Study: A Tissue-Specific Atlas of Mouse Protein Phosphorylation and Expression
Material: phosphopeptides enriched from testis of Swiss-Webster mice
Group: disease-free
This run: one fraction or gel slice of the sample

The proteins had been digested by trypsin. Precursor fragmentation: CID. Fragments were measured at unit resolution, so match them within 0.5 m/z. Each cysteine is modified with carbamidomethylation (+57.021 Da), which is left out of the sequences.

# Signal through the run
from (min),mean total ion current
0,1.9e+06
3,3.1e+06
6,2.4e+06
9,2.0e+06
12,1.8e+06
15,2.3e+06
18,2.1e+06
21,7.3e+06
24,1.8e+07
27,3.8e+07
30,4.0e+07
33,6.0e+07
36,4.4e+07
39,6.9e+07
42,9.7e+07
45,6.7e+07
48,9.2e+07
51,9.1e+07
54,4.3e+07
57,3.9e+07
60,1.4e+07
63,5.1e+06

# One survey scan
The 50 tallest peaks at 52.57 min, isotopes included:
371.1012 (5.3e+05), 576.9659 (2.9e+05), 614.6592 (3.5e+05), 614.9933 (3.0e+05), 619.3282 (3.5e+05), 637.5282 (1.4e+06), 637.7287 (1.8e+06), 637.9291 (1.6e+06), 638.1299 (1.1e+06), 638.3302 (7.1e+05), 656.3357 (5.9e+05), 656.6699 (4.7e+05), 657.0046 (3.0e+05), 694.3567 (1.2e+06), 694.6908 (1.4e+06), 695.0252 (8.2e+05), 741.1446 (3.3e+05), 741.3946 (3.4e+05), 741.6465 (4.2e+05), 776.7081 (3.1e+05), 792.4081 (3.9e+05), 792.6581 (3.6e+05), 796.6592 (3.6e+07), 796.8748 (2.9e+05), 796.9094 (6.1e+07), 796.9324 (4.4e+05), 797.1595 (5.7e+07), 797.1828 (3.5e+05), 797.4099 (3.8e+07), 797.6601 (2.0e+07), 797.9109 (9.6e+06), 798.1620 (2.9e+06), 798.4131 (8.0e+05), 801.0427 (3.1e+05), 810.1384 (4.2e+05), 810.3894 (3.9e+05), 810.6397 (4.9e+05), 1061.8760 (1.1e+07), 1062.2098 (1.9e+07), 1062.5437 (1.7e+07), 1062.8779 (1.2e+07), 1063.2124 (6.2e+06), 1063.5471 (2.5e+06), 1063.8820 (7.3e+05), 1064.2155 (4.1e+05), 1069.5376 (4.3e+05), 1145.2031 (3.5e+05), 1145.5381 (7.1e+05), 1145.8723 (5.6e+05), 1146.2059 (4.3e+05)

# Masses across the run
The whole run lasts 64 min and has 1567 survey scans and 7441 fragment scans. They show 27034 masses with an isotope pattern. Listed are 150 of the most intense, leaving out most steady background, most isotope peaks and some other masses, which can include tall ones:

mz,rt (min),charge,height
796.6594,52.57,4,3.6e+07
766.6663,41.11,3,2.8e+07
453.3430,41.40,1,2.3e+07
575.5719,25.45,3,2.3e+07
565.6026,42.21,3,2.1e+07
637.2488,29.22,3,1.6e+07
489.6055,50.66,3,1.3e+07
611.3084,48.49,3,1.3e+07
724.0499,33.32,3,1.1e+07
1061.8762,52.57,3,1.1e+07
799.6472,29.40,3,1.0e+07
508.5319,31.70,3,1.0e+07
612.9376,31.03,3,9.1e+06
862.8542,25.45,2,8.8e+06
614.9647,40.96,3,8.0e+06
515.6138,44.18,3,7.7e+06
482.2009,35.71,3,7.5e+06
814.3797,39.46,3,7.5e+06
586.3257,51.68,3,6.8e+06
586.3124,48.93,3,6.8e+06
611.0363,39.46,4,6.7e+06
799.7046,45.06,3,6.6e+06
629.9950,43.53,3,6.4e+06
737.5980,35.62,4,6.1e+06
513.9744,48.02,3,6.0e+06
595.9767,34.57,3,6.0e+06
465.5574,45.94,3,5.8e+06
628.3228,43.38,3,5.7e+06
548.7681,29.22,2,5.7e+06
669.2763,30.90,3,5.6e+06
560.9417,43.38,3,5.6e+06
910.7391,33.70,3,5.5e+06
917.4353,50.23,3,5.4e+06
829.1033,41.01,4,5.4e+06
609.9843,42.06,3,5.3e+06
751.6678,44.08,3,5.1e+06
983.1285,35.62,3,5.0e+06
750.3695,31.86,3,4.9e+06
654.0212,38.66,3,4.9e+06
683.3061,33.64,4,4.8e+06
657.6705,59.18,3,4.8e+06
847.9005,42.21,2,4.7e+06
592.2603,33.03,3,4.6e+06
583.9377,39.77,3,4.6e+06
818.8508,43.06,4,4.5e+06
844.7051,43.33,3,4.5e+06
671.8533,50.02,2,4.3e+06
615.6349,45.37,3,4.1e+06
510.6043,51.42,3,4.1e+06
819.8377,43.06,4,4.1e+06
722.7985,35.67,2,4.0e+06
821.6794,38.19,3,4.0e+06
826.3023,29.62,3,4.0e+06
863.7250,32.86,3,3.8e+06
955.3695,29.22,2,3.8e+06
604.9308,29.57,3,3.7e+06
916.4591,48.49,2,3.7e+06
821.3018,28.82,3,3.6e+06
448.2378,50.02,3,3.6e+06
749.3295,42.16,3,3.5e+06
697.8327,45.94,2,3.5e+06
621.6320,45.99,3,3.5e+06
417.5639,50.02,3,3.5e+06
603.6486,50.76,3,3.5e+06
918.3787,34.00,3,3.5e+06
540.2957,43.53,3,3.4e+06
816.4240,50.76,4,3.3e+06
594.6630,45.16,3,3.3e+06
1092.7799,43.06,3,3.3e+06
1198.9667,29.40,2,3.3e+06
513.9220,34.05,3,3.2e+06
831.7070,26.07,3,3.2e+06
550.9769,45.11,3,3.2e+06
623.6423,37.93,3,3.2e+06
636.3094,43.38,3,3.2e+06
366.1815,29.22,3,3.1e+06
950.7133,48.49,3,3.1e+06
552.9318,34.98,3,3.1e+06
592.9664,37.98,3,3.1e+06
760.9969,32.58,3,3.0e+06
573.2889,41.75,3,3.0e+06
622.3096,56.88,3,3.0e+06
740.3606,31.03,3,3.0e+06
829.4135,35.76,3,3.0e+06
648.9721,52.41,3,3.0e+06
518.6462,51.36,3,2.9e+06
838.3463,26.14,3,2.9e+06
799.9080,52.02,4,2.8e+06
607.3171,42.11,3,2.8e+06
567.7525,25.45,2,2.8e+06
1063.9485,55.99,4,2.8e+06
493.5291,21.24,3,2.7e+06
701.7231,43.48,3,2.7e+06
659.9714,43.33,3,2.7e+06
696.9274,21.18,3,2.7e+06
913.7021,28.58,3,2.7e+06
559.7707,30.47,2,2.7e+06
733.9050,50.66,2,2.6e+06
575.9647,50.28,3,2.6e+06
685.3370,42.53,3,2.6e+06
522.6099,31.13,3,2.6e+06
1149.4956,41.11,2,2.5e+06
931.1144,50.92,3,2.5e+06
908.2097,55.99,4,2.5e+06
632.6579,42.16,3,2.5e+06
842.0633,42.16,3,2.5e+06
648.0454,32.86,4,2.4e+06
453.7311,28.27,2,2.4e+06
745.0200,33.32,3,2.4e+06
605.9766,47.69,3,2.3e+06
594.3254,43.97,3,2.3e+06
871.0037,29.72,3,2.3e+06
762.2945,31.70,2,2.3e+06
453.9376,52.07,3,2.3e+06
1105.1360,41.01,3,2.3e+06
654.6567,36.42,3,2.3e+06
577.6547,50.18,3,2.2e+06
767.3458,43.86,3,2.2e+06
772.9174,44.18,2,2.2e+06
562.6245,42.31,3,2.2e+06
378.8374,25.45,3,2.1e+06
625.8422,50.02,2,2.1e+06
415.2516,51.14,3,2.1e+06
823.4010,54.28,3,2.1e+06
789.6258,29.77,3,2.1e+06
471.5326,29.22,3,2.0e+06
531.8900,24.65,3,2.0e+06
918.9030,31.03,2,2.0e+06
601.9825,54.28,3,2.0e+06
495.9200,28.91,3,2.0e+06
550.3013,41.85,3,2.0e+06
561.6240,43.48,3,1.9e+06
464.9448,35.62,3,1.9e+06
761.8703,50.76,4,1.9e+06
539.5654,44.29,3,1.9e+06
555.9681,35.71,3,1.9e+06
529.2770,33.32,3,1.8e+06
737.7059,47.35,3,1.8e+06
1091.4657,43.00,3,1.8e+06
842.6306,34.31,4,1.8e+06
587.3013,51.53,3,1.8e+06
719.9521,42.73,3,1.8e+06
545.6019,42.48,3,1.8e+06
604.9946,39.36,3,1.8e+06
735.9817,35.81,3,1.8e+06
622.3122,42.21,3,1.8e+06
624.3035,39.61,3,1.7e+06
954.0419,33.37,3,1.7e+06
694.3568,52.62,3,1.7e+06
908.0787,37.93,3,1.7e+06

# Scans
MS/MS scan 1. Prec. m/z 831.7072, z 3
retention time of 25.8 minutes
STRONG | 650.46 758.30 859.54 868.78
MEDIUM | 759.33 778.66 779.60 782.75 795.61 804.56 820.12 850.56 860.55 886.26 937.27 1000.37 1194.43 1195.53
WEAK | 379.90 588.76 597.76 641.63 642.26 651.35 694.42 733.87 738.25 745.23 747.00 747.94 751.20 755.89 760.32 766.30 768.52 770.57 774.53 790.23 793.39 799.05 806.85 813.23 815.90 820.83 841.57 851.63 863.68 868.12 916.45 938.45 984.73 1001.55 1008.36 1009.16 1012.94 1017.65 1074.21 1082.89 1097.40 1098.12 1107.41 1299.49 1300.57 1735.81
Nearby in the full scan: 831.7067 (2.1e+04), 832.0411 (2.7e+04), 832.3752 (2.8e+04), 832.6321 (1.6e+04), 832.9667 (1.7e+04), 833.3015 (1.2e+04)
Assignments:
- 588.76: b14-18^2
- 597.76: b14^2
- 650.46: y13^2
- 738.25: b17-18^2
- 751.20: b9
- 758.30: y7
- 759.33: y7 13C
- 774.53: y25^3
- 778.66: y16^2
- 790.23: b10-18
- 795.61: b18-18^2 or b18-17^2
- 804.56: b18^2
- 859.54: b20-18^2
- 868.78: b20^2
- 886.26: y9
- 937.27: b11
- 938.45: b11 13C
- 1000.37: y10
- 1001.55: y10 13C
- 1008.36: b23-18^2
- 1012.94: y21^2
- 1082.89: b24^2
- 1107.41: b13
- 1194.43: b14
- 1195.53: b14 13C
- 1299.49: y13
Top candidate: GDAGPAGPKGEP[Oxidation]GSP[Oxidation]GENGAP[Oxidation]GQMGPR
Assignment confidence: 65%
Could also be: n/a
Protein: Collagen alpha-1(I) chain (Col1a1, P11087), if the peptide is right

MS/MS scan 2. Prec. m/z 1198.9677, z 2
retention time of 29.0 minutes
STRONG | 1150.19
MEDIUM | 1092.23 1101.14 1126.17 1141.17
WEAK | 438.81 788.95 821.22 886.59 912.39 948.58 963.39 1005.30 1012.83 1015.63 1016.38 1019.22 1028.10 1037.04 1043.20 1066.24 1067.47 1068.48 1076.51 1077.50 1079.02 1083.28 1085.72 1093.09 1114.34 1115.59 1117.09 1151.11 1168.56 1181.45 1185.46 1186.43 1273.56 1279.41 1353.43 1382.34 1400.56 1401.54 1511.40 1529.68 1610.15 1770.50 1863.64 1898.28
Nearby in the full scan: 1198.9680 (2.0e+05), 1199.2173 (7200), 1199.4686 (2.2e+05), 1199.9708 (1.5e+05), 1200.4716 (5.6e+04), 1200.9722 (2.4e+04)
Assignments:
- 886.59: b7
- 1015.63: b8
- 1114.34: y9-98
- 1126.17: b18^2 or y18-18^2
- 1150.19: precursor-98^2
- 1168.56: b10-17
- 1185.46: b10
- 1186.43: b10 13C
- 1382.34: y11
- 1511.40: y12
- 1529.68: b13
- 1863.64: b15
Top candidate: KLEKEEEEGISQES[Phospho]S[Phospho]EEEQ
Assignment confidence: 85%
Could also be: KLEKEEEEGIS[Phospho]QESS[Phospho]EEEQ [5%]; KLEKEEEEGIS[Phospho]QES[Phospho]SEEEQ [5%]
Positional isomers that this scan does not fully resolve.
Protein: High mobility group protein HMG-I/HMG-Y (Hmga1, P17095)

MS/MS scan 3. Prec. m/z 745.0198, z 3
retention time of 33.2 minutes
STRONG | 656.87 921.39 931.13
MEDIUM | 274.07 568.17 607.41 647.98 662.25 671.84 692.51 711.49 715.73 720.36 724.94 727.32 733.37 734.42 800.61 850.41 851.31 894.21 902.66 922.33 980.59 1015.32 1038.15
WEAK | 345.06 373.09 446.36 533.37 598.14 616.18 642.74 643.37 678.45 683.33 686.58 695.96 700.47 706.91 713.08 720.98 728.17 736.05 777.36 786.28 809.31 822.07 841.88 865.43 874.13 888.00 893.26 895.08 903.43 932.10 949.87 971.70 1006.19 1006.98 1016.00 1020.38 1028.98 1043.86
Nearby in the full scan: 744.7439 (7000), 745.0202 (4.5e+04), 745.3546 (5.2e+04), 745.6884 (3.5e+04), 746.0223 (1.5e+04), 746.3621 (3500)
Assignments:
- 274.07: b3
- 373.09: b4
- 446.36: y4
- 533.37: y5
- 607.41: b12^2
- 616.18: b7
- 656.87: b13^2
- 662.25: y6
- 692.51: b14^2 or y20^3
- 727.32: b8-18
- 728.17: b8-18 13C
- 777.36: b16-18^2
- 786.28: b16^2
- 809.31: y15^2
- 850.41: y8
- 851.31: y8 13C
- 874.13: y16^2
- 894.21: b18^2 or y17-17^2
- 902.66: y17^2
- 921.39: y9
- 922.33: y9 13C
- 931.13: y18^2
- 980.59: y19^2
- 1015.32: b20^2
- 1020.38: y10
- 1038.15: y20^2
- 1043.86: b21^2
Top candidate: SADVGGEEPKDQVATSESELGK
Assignment confidence: 99%
Could also be: n/a
Protein: Nuclear autoantigenic sperm protein (Nasp, Q99MD9)

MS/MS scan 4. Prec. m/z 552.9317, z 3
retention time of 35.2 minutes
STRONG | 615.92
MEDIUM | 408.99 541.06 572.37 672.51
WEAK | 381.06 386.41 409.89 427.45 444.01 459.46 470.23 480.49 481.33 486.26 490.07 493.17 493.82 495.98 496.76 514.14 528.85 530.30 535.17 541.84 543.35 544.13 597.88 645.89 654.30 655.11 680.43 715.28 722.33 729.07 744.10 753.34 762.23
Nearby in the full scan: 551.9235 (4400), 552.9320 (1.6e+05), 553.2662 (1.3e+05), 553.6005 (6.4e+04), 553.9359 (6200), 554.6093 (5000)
Assignments:
- 493.17: y9^2
- 514.14: b5
- 528.85: y10^2
- 541.06: b11^2
- 572.37: y11^2
- 615.92: y12^2
- 672.51: y13^2 or b7
- 729.07: y14^2
Top candidate: EALLSSAVDHGSDEAR
Assignment confidence: 99%
Could also be: n/a
Protein: T-complex protein 1 subunit beta (Cct2, P80314)

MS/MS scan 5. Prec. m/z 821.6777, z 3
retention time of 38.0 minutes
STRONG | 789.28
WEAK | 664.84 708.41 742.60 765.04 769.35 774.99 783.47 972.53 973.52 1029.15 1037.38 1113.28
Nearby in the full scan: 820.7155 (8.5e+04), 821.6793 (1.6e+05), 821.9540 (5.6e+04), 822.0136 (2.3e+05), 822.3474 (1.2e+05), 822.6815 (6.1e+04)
Assignments:
- 742.60: y22^3
- 789.28: precursor-98^3
- 972.53: y19^2
Top candidate: AS[Phospho]PALGSGHHDGSGDSLEMSSLDR
Assignment confidence: 85%
Could also be: n/a
Protein: Mitochondrial import receptor subunit TOM70 (Tomm70, Q9CZW5)

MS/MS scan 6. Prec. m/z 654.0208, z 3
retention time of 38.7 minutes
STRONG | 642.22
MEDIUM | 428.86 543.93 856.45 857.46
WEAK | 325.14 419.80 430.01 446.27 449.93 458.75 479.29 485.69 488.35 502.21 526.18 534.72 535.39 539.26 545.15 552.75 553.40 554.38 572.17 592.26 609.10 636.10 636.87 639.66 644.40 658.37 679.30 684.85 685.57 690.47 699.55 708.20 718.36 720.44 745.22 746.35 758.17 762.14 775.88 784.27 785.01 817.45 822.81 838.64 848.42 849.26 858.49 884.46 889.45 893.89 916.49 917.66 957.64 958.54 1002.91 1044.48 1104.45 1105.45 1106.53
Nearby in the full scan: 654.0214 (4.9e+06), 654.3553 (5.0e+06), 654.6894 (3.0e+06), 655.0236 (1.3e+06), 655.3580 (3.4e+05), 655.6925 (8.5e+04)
Assignments:
- 428.86: y8^2
- 458.75: b8^2
- 479.29: y9^2
- 502.21: b9^2
- 543.93: b10-18^2
- 552.75: b10^2
- 817.45: b7
- 848.42: y16^2
- 856.45: y8
- 857.46: y8 13C
- 916.49: b8
- 917.66: b8 13C
- 957.64: y9
- 958.54: y9 13C
- 1104.45: b10
- 1105.45: b10 13C
Top candidate: YTQKAPQVSTPTLVEAAR
Assignment confidence: 99%
Could also be: n/a
Protein: Albumin (Alb, P07724)

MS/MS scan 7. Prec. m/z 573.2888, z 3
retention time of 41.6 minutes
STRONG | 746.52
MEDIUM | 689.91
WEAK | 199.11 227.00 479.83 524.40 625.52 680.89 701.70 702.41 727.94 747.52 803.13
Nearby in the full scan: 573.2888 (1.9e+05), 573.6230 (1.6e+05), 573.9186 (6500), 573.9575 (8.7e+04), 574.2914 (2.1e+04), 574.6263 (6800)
Assignments:
- 199.11: a2
- 227.00: b2
- 625.52: y10^2
- 680.89: y11-18^2
- 689.91: y11^2
- 746.52: y12^2
- 803.13: y13^2
Top candidate: LLLEYTDTSYEDKK
Assignment confidence: 90%
Could also be: n/a
Protein: Glutathione S-transferase Mu 2 (Gstm2, P15626)

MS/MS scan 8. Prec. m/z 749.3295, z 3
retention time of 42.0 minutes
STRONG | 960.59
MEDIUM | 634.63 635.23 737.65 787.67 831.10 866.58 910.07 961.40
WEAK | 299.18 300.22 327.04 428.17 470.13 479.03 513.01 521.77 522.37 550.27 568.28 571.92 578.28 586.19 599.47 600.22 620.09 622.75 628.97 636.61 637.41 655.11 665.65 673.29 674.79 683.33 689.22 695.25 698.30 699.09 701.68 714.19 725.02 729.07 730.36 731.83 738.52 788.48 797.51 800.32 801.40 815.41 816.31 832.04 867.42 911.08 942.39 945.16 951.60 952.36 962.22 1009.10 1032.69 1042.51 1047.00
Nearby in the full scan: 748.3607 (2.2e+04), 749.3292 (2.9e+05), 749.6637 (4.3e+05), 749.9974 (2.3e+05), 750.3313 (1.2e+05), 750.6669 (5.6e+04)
Assignments:
- 299.18: a2
- 327.04: b2
- 568.28: b5-18
- 586.19: b5
- 689.22: y18-18^3
- 730.36: b7
- 787.67: y13^2
- 815.41: b15-18^2
- 831.10: y14^2
- 866.58: y15^2
- 910.07: y16^2
- 960.59: y17^2
- 1042.51: y8
Top candidate: YYTSASGDEMVSLKDYCTR
Assignment confidence: 99%
Could also be: n/a
Protein: Heat shock protein HSP 90-alpha (Hsp90aa1, P07901)

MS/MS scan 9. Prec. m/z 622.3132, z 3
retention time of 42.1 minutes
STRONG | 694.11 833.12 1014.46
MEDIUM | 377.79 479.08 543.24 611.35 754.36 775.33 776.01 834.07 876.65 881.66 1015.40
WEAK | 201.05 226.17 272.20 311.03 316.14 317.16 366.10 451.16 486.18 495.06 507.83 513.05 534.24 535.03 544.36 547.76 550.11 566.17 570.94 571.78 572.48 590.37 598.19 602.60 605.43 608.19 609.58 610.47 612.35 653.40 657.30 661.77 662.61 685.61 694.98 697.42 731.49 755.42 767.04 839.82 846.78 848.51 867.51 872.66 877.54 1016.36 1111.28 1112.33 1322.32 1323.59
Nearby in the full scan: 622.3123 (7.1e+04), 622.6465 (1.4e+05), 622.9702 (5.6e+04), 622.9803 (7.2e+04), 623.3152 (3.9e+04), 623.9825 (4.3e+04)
Assignments:
- 201.05: b2
- 272.20: y5^2
- 316.14: b3
- 317.16: y3
- 377.79: y7^2
- 479.08: b4
- 507.83: y9^2
- 543.24: y5
- 544.36: y5 13C
- 571.78: y10^2
- 608.19: b5-18
- 611.35: y11-18^2
- 657.30: y6
- 661.77: b11^2
- 694.11: y12^2
- 754.36: y7
- 755.42: y7 13C
- 775.33: y13^2 or b13^2
- 833.12: y14^2
- 876.65: y15^2
- 1014.46: y9
- 1015.40: y9 13C
Top candidate: LSDYFPKPYPNPEAAR
Assignment confidence: 99%
Could also be: n/a
Protein: Cytochrome c1, heme protein, mitochondrial (Cyc1, Q9D0M3)

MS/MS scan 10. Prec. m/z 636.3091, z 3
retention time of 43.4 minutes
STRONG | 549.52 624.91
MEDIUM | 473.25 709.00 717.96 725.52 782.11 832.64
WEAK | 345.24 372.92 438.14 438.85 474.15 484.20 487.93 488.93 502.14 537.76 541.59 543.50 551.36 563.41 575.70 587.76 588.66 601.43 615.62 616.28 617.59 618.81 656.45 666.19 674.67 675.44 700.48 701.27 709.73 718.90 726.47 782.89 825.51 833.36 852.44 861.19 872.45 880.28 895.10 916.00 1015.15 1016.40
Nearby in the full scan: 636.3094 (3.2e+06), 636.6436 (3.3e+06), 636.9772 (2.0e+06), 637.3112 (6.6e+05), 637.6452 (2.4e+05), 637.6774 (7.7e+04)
Assignments:
- 372.92: y6^2
- 438.14: y7^2
- 473.25: y4
- 474.15: y4 13C
- 487.93: y8^2
- 549.52: y14-18^3
- 617.59: y10^2
- 709.00: b12-18^2
- 717.96: b12^2
- 725.52: y12^2
- 782.11: y13^2
- 832.64: y14^2
- 861.19: y15^2
Top candidate: WGTLTDCVVMRDPQTK
Assignment confidence: 99%
Could also be: n/a
Protein: Heterogeneous nuclear ribonucleoprotein A3 (Hnrnpa3, Q8BG05)

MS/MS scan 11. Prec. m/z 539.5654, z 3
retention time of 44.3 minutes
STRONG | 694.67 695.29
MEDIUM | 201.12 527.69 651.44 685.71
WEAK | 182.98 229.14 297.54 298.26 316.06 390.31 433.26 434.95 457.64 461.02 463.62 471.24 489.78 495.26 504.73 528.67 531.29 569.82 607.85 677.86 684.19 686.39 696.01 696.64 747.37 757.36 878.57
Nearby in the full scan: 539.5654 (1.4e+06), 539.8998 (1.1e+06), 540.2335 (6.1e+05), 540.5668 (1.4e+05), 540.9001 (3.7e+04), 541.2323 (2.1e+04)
Assignments:
- 201.12: a2
- 229.14: b2
- 433.26: y7^2
- 434.95: y10^3
- 457.64: y11-18^3
- 489.78: y8^2
- 569.82: y9^2
- 651.44: y10^2
- 685.71: y11-18^2
- 694.67: y11^2
Top candidate: DLSYCLSGMYDHR
Assignment confidence: 90%
Could also be: n/a
Protein: Heterogeneous nuclear ribonucleoprotein F (Hnrnpf, Q9Z2X1)

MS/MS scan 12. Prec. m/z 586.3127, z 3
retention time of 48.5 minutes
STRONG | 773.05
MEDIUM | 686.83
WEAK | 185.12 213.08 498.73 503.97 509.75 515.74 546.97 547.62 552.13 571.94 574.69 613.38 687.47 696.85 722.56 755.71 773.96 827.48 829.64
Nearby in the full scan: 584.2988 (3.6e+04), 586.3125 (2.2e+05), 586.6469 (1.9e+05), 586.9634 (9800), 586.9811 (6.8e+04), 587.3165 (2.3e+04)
Assignments:
- 213.08: b2
- 498.73: y9^2
- 509.75: y14-18^3
- 515.74: y14^3
- 613.38: y11^2
- 686.83: y12^2
- 696.85: b13-18^2
- 722.56: y13^2
- 773.05: y14^2
- 829.64: y15^2
Top candidate: VITAFNDGLNHLDSLK
Assignment confidence: 90%
Could also be: n/a
Protein: Hemoglobin subunit beta-1 (Hbb-b1, P02088) (or a close relative)

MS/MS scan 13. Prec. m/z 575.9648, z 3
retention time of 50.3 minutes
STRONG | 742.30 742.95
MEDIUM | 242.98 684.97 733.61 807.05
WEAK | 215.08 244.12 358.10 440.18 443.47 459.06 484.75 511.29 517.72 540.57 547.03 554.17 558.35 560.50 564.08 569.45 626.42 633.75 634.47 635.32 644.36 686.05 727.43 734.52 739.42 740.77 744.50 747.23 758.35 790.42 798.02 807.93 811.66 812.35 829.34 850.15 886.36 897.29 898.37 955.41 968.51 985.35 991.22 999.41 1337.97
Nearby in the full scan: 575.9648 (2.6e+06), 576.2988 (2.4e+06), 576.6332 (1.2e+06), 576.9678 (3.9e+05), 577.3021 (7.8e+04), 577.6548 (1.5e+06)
Assignments:
- 215.08: a2
- 242.98: b2
- 358.10: b3
- 484.75: y9^2
- 511.29: y4
- 554.17: b5-18
- 626.42: y5
- 634.47: y11^2
- 684.97: y12^2
- 727.43: y6
- 733.61: y13-18^2
- 740.77: b13^2
- 742.30: y13^2
- 790.42: b14^2
- 798.02: y14-18^2
- 807.05: y14^2
- 829.34: b7
- 886.36: b8
- 897.29: y8
- 898.37: y8 13C
- 968.51: y9
Top candidate: LEDTLWAGLTDQHVK
Assignment confidence: 99%
Could also be: n/a
Protein: 3-ketoacyl-CoA thiolase, mitochondrial (Acaa2, Q8BWT1)

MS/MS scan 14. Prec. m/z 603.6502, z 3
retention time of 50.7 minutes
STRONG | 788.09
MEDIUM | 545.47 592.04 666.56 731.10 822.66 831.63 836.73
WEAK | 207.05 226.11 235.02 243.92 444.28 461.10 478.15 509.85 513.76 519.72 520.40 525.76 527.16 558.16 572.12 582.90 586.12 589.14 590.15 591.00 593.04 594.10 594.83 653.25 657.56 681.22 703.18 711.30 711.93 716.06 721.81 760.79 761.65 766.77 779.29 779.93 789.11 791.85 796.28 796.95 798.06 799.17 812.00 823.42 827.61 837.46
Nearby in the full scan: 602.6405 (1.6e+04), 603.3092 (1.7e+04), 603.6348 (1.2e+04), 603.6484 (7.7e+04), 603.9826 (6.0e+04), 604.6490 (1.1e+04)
Assignments:
- 207.05: a2
- 235.02: b2
- 478.15: b4
- 509.85: y9^2
- 525.76: y14^3
- 545.47: y10^2
- 589.14: b5-18
- 590.15: b5-18 13C
- 666.56: y12^2
- 731.10: y13^2 or b14-18^2
- 779.29: y14-18^2 or y14-17^2
- 788.09: y14^2
- 822.66: y15-18^2
- 831.63: y15^2
Top candidate: FSNEEIAMATVTALRR
Assignment confidence: 90%
Could also be: n/a
Protein: Fructose-bisphosphate aldolase A (Aldoa, P05064)

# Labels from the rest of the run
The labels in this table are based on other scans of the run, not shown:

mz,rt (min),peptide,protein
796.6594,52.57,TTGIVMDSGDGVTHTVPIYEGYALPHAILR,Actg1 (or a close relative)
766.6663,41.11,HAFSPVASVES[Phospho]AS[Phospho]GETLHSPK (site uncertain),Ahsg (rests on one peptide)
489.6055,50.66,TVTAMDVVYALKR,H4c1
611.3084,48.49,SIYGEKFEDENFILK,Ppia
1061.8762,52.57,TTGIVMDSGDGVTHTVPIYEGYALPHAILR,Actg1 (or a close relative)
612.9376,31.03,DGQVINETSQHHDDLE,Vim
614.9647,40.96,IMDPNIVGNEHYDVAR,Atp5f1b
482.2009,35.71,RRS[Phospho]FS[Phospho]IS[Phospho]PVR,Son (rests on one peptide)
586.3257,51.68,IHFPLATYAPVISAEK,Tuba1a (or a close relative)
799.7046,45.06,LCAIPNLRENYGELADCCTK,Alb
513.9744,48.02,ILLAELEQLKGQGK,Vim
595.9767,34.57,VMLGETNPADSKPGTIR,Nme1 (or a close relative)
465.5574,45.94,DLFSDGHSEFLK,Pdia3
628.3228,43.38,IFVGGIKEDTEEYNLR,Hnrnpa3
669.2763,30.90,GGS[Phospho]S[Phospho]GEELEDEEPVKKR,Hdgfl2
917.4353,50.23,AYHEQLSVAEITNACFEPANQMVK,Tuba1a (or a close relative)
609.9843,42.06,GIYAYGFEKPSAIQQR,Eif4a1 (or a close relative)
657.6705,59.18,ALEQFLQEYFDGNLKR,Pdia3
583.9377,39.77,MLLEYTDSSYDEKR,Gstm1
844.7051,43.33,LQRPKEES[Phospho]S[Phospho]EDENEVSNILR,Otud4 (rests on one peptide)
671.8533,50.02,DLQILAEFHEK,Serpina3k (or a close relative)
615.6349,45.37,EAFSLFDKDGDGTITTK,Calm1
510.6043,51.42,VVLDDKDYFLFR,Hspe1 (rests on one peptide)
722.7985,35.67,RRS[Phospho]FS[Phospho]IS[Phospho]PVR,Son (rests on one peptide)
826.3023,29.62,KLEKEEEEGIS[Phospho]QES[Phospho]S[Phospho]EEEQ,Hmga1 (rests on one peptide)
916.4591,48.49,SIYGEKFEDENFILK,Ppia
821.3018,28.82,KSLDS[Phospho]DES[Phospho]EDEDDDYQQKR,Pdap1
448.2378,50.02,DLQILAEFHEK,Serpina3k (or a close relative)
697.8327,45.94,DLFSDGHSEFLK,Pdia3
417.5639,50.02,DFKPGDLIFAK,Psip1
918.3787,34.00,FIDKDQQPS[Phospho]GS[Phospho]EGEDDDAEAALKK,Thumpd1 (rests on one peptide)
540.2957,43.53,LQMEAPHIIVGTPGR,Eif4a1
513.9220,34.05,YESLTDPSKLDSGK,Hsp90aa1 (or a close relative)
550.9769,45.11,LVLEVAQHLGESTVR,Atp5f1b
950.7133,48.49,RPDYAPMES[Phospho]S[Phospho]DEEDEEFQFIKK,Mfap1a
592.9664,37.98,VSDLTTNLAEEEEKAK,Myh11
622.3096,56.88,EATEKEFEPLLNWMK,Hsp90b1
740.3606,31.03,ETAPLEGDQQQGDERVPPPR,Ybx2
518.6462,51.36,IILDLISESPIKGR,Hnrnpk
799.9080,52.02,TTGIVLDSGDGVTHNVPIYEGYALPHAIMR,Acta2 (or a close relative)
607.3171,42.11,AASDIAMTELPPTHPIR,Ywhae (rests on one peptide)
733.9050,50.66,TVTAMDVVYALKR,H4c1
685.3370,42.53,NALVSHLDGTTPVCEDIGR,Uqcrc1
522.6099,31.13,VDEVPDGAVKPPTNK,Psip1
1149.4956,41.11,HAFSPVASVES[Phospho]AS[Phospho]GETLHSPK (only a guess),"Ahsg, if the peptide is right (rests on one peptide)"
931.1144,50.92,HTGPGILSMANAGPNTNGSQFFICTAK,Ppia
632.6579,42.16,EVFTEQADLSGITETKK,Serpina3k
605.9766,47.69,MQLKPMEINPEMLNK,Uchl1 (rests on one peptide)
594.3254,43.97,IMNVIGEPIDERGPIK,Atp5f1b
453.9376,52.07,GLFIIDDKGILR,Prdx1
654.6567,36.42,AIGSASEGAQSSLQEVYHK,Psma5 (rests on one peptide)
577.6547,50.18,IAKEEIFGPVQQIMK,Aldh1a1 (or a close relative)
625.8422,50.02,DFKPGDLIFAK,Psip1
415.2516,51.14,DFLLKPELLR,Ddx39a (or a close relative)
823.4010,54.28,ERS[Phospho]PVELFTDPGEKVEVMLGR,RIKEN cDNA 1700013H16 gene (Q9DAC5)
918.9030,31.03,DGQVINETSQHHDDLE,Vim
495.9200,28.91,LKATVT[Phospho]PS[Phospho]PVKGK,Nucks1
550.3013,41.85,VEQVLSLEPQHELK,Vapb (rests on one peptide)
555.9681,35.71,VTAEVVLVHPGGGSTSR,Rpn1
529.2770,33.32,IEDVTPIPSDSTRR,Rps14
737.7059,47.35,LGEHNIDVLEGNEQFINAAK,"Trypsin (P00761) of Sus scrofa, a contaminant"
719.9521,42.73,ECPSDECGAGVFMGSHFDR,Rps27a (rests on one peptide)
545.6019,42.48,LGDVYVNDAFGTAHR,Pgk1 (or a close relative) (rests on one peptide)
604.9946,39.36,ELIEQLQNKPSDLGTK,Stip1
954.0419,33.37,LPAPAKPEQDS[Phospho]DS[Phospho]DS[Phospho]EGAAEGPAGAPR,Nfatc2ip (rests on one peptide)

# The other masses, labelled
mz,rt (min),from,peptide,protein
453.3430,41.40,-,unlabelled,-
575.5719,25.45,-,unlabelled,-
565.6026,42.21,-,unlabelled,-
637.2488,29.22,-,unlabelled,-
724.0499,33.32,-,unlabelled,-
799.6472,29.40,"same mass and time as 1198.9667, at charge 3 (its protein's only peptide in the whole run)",KLEKEEEEGISQES[Phospho]S[Phospho]EEEQ (site uncertain),Hmga1 (rests on one peptide)
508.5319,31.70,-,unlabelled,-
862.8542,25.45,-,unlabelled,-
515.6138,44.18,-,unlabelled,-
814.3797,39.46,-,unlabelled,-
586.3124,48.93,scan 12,VITAFNDGLNHLDSLK,Hbb-b1 (or a close relative)
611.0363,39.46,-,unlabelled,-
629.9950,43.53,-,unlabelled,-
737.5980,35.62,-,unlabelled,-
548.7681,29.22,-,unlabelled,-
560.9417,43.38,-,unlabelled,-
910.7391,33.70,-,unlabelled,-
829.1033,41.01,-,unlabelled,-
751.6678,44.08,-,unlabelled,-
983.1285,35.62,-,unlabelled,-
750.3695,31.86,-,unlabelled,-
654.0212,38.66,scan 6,YTQKAPQVSTPTLVEAAR,Alb
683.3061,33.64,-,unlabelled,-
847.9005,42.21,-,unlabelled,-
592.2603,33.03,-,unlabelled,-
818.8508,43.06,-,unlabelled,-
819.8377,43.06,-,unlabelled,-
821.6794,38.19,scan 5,AS[Phospho]PALGSGHHDGSGDSLEMSSLDR,Tomm70
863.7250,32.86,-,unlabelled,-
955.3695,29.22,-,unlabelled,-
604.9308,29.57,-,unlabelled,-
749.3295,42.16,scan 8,YYTSASGDEMVSLKDYCTR,Hsp90aa1
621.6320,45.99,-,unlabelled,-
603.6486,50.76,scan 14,FSNEEIAMATVTALRR,Aldoa
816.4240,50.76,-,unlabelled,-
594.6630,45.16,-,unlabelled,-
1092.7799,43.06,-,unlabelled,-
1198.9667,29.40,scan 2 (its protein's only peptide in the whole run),KLEKEEEEGISQES[Phospho]S[Phospho]EEEQ (site uncertain),Hmga1 (rests on one peptide)
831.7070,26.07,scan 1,GDAGPAGPKGEP[Oxidation]GSP[Oxidation]GENGAP[Oxidation]GQMGPR (uncertain),"Col1a1, if the peptide is right"
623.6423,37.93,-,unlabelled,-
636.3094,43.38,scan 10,WGTLTDCVVMRDPQTK,Hnrnpa3
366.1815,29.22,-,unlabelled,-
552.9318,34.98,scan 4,EALLSSAVDHGSDEAR,Cct2
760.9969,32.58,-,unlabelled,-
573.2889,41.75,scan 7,LLLEYTDTSYEDKK,Gstm2
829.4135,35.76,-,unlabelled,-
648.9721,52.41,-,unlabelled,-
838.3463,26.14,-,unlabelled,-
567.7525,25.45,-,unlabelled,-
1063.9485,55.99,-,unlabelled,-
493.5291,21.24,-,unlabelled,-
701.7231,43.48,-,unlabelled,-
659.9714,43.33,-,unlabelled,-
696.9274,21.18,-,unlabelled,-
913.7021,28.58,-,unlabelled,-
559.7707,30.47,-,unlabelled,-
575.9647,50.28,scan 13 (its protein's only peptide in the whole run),LEDTLWAGLTDQHVK,Acaa2 (rests on one peptide)
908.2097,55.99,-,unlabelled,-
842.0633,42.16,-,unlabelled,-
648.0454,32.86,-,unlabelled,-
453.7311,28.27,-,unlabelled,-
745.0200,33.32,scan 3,SADVGGEEPKDQVATSESELGK,Nasp
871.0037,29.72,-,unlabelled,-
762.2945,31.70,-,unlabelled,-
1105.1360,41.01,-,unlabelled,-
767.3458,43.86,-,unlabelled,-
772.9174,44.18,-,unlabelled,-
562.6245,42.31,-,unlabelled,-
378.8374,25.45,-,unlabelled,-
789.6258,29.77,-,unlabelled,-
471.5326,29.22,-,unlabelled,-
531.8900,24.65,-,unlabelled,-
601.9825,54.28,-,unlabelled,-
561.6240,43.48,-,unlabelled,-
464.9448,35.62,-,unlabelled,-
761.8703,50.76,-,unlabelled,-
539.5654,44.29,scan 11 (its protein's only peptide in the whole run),DLSYCLSGMYDHR,Hnrnpf (rests on one peptide)
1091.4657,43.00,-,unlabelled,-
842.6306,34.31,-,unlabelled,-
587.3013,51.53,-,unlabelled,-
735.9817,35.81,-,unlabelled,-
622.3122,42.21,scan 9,LSDYFPKPYPNPEAAR,Cyc1
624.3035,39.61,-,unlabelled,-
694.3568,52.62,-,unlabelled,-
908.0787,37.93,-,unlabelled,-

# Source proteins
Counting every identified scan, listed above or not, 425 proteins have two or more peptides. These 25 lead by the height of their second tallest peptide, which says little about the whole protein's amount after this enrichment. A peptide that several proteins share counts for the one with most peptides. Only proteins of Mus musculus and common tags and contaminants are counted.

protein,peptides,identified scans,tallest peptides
"Peptidyl-prolyl cis-trans isomerase A (Ppia, P17742)",4,11,1.9e+07 1.3e+07 2.5e+06
"Vimentin (Vim, P20152)",6,11,9.1e+06 6.0e+06 5.8e+05
"Tubulin alpha-1A chain (Tuba1a, P68369) (or a close relative)",5,23,6.8e+06 5.4e+06 1.7e+06
"Albumin (Alb, P07724)",8,13,6.6e+06 4.9e+06 3.1e+05
"Protein disulfide-isomerase A3 (Pdia3, P27773)",2,4,4.8e+06 3.5e+06
"Eukaryotic initiation factor 4A-I (Eif4a1, P60843)",3,7,5.3e+06 3.4e+06 5.7e+05
"Heat shock protein HSP 90-alpha (Hsp90aa1, P07901)",5,22,3.5e+06 3.2e+06 1.2e+06
"ATP synthase F(1) complex catalytic subunit beta, mitochondrial (Atp5f1b, P56480)",6,17,8.0e+06 3.2e+06 2.3e+06
"Heterogeneous nuclear ribonucleoprotein A3 (Hnrnpa3, Q8BG05)",4,10,5.7e+06 3.2e+06 1.6e+06
"T-complex protein 1 subunit beta (Cct2, P80314)",3,5,3.1e+06 2.9e+06 3.8e+04
"PC4 and SFRS1-interacting protein (Psip1, Q99JF8)",8,20,3.5e+06 2.7e+06 2.6e+06
"Fructose-bisphosphate aldolase A (Aldoa, P05064)",4,6,3.5e+06 2.6e+06 3.5e+05
"Serine protease inhibitor A3K (Serpina3k, P07759)",2,6,4.3e+06 2.5e+06
"Serine/arginine repetitive matrix protein 1 (Srrm1, Q52KI8)",8,15,8.8e+06 2.2e+06 1.7e+06
"Actin, cytoplasmic 2 (Actg1, P63260) (or a close relative)",9,26,3.6e+07 2.1e+06 7.4e+05
"Serine/arginine repetitive matrix protein 2 (Srrm2, Q8BTI8)",23,48,2.7e+06 2.0e+06 1.5e+06
"Aldehyde dehydrogenase 1A1 (Aldh1a1, P24549)",4,6,2.2e+06 1.7e+06 1.1e+06
"Collagen alpha-1(I) chain (Col1a1, P11087)",8,17,3.2e+06 1.4e+06 1.3e+06
"Transitional endoplasmic reticulum ATPase (Vcp, Q01853)",6,9,1.6e+06 1.4e+06 5.3e+05
"Nuclear ubiquitous casein and cyclin-dependent kinase substrate 1 (Nucks1, Q80XU3)",3,7,2.0e+06 1.4e+06 4.0e+05
"Y-box-binding protein 2 (Ybx2, Q9Z2C8)",3,7,3.0e+06 1.1e+06 3.3e+05
"Myosin-11 (Myh11, O08638)",8,14,3.1e+06 1.0e+06 6.4e+05
"Endoplasmic reticulum chaperone BiP (Hspa5, P20029)",4,7,6.0e+06 1.0e+06 9.7e+04
"Stress-70 protein, mitochondrial (Hspa9, P38647)",2,4,1.1e+06 1.0e+06
"GTP-binding nuclear protein Ran (Ran, P62827)",2,4,1.3e+06 1.0e+06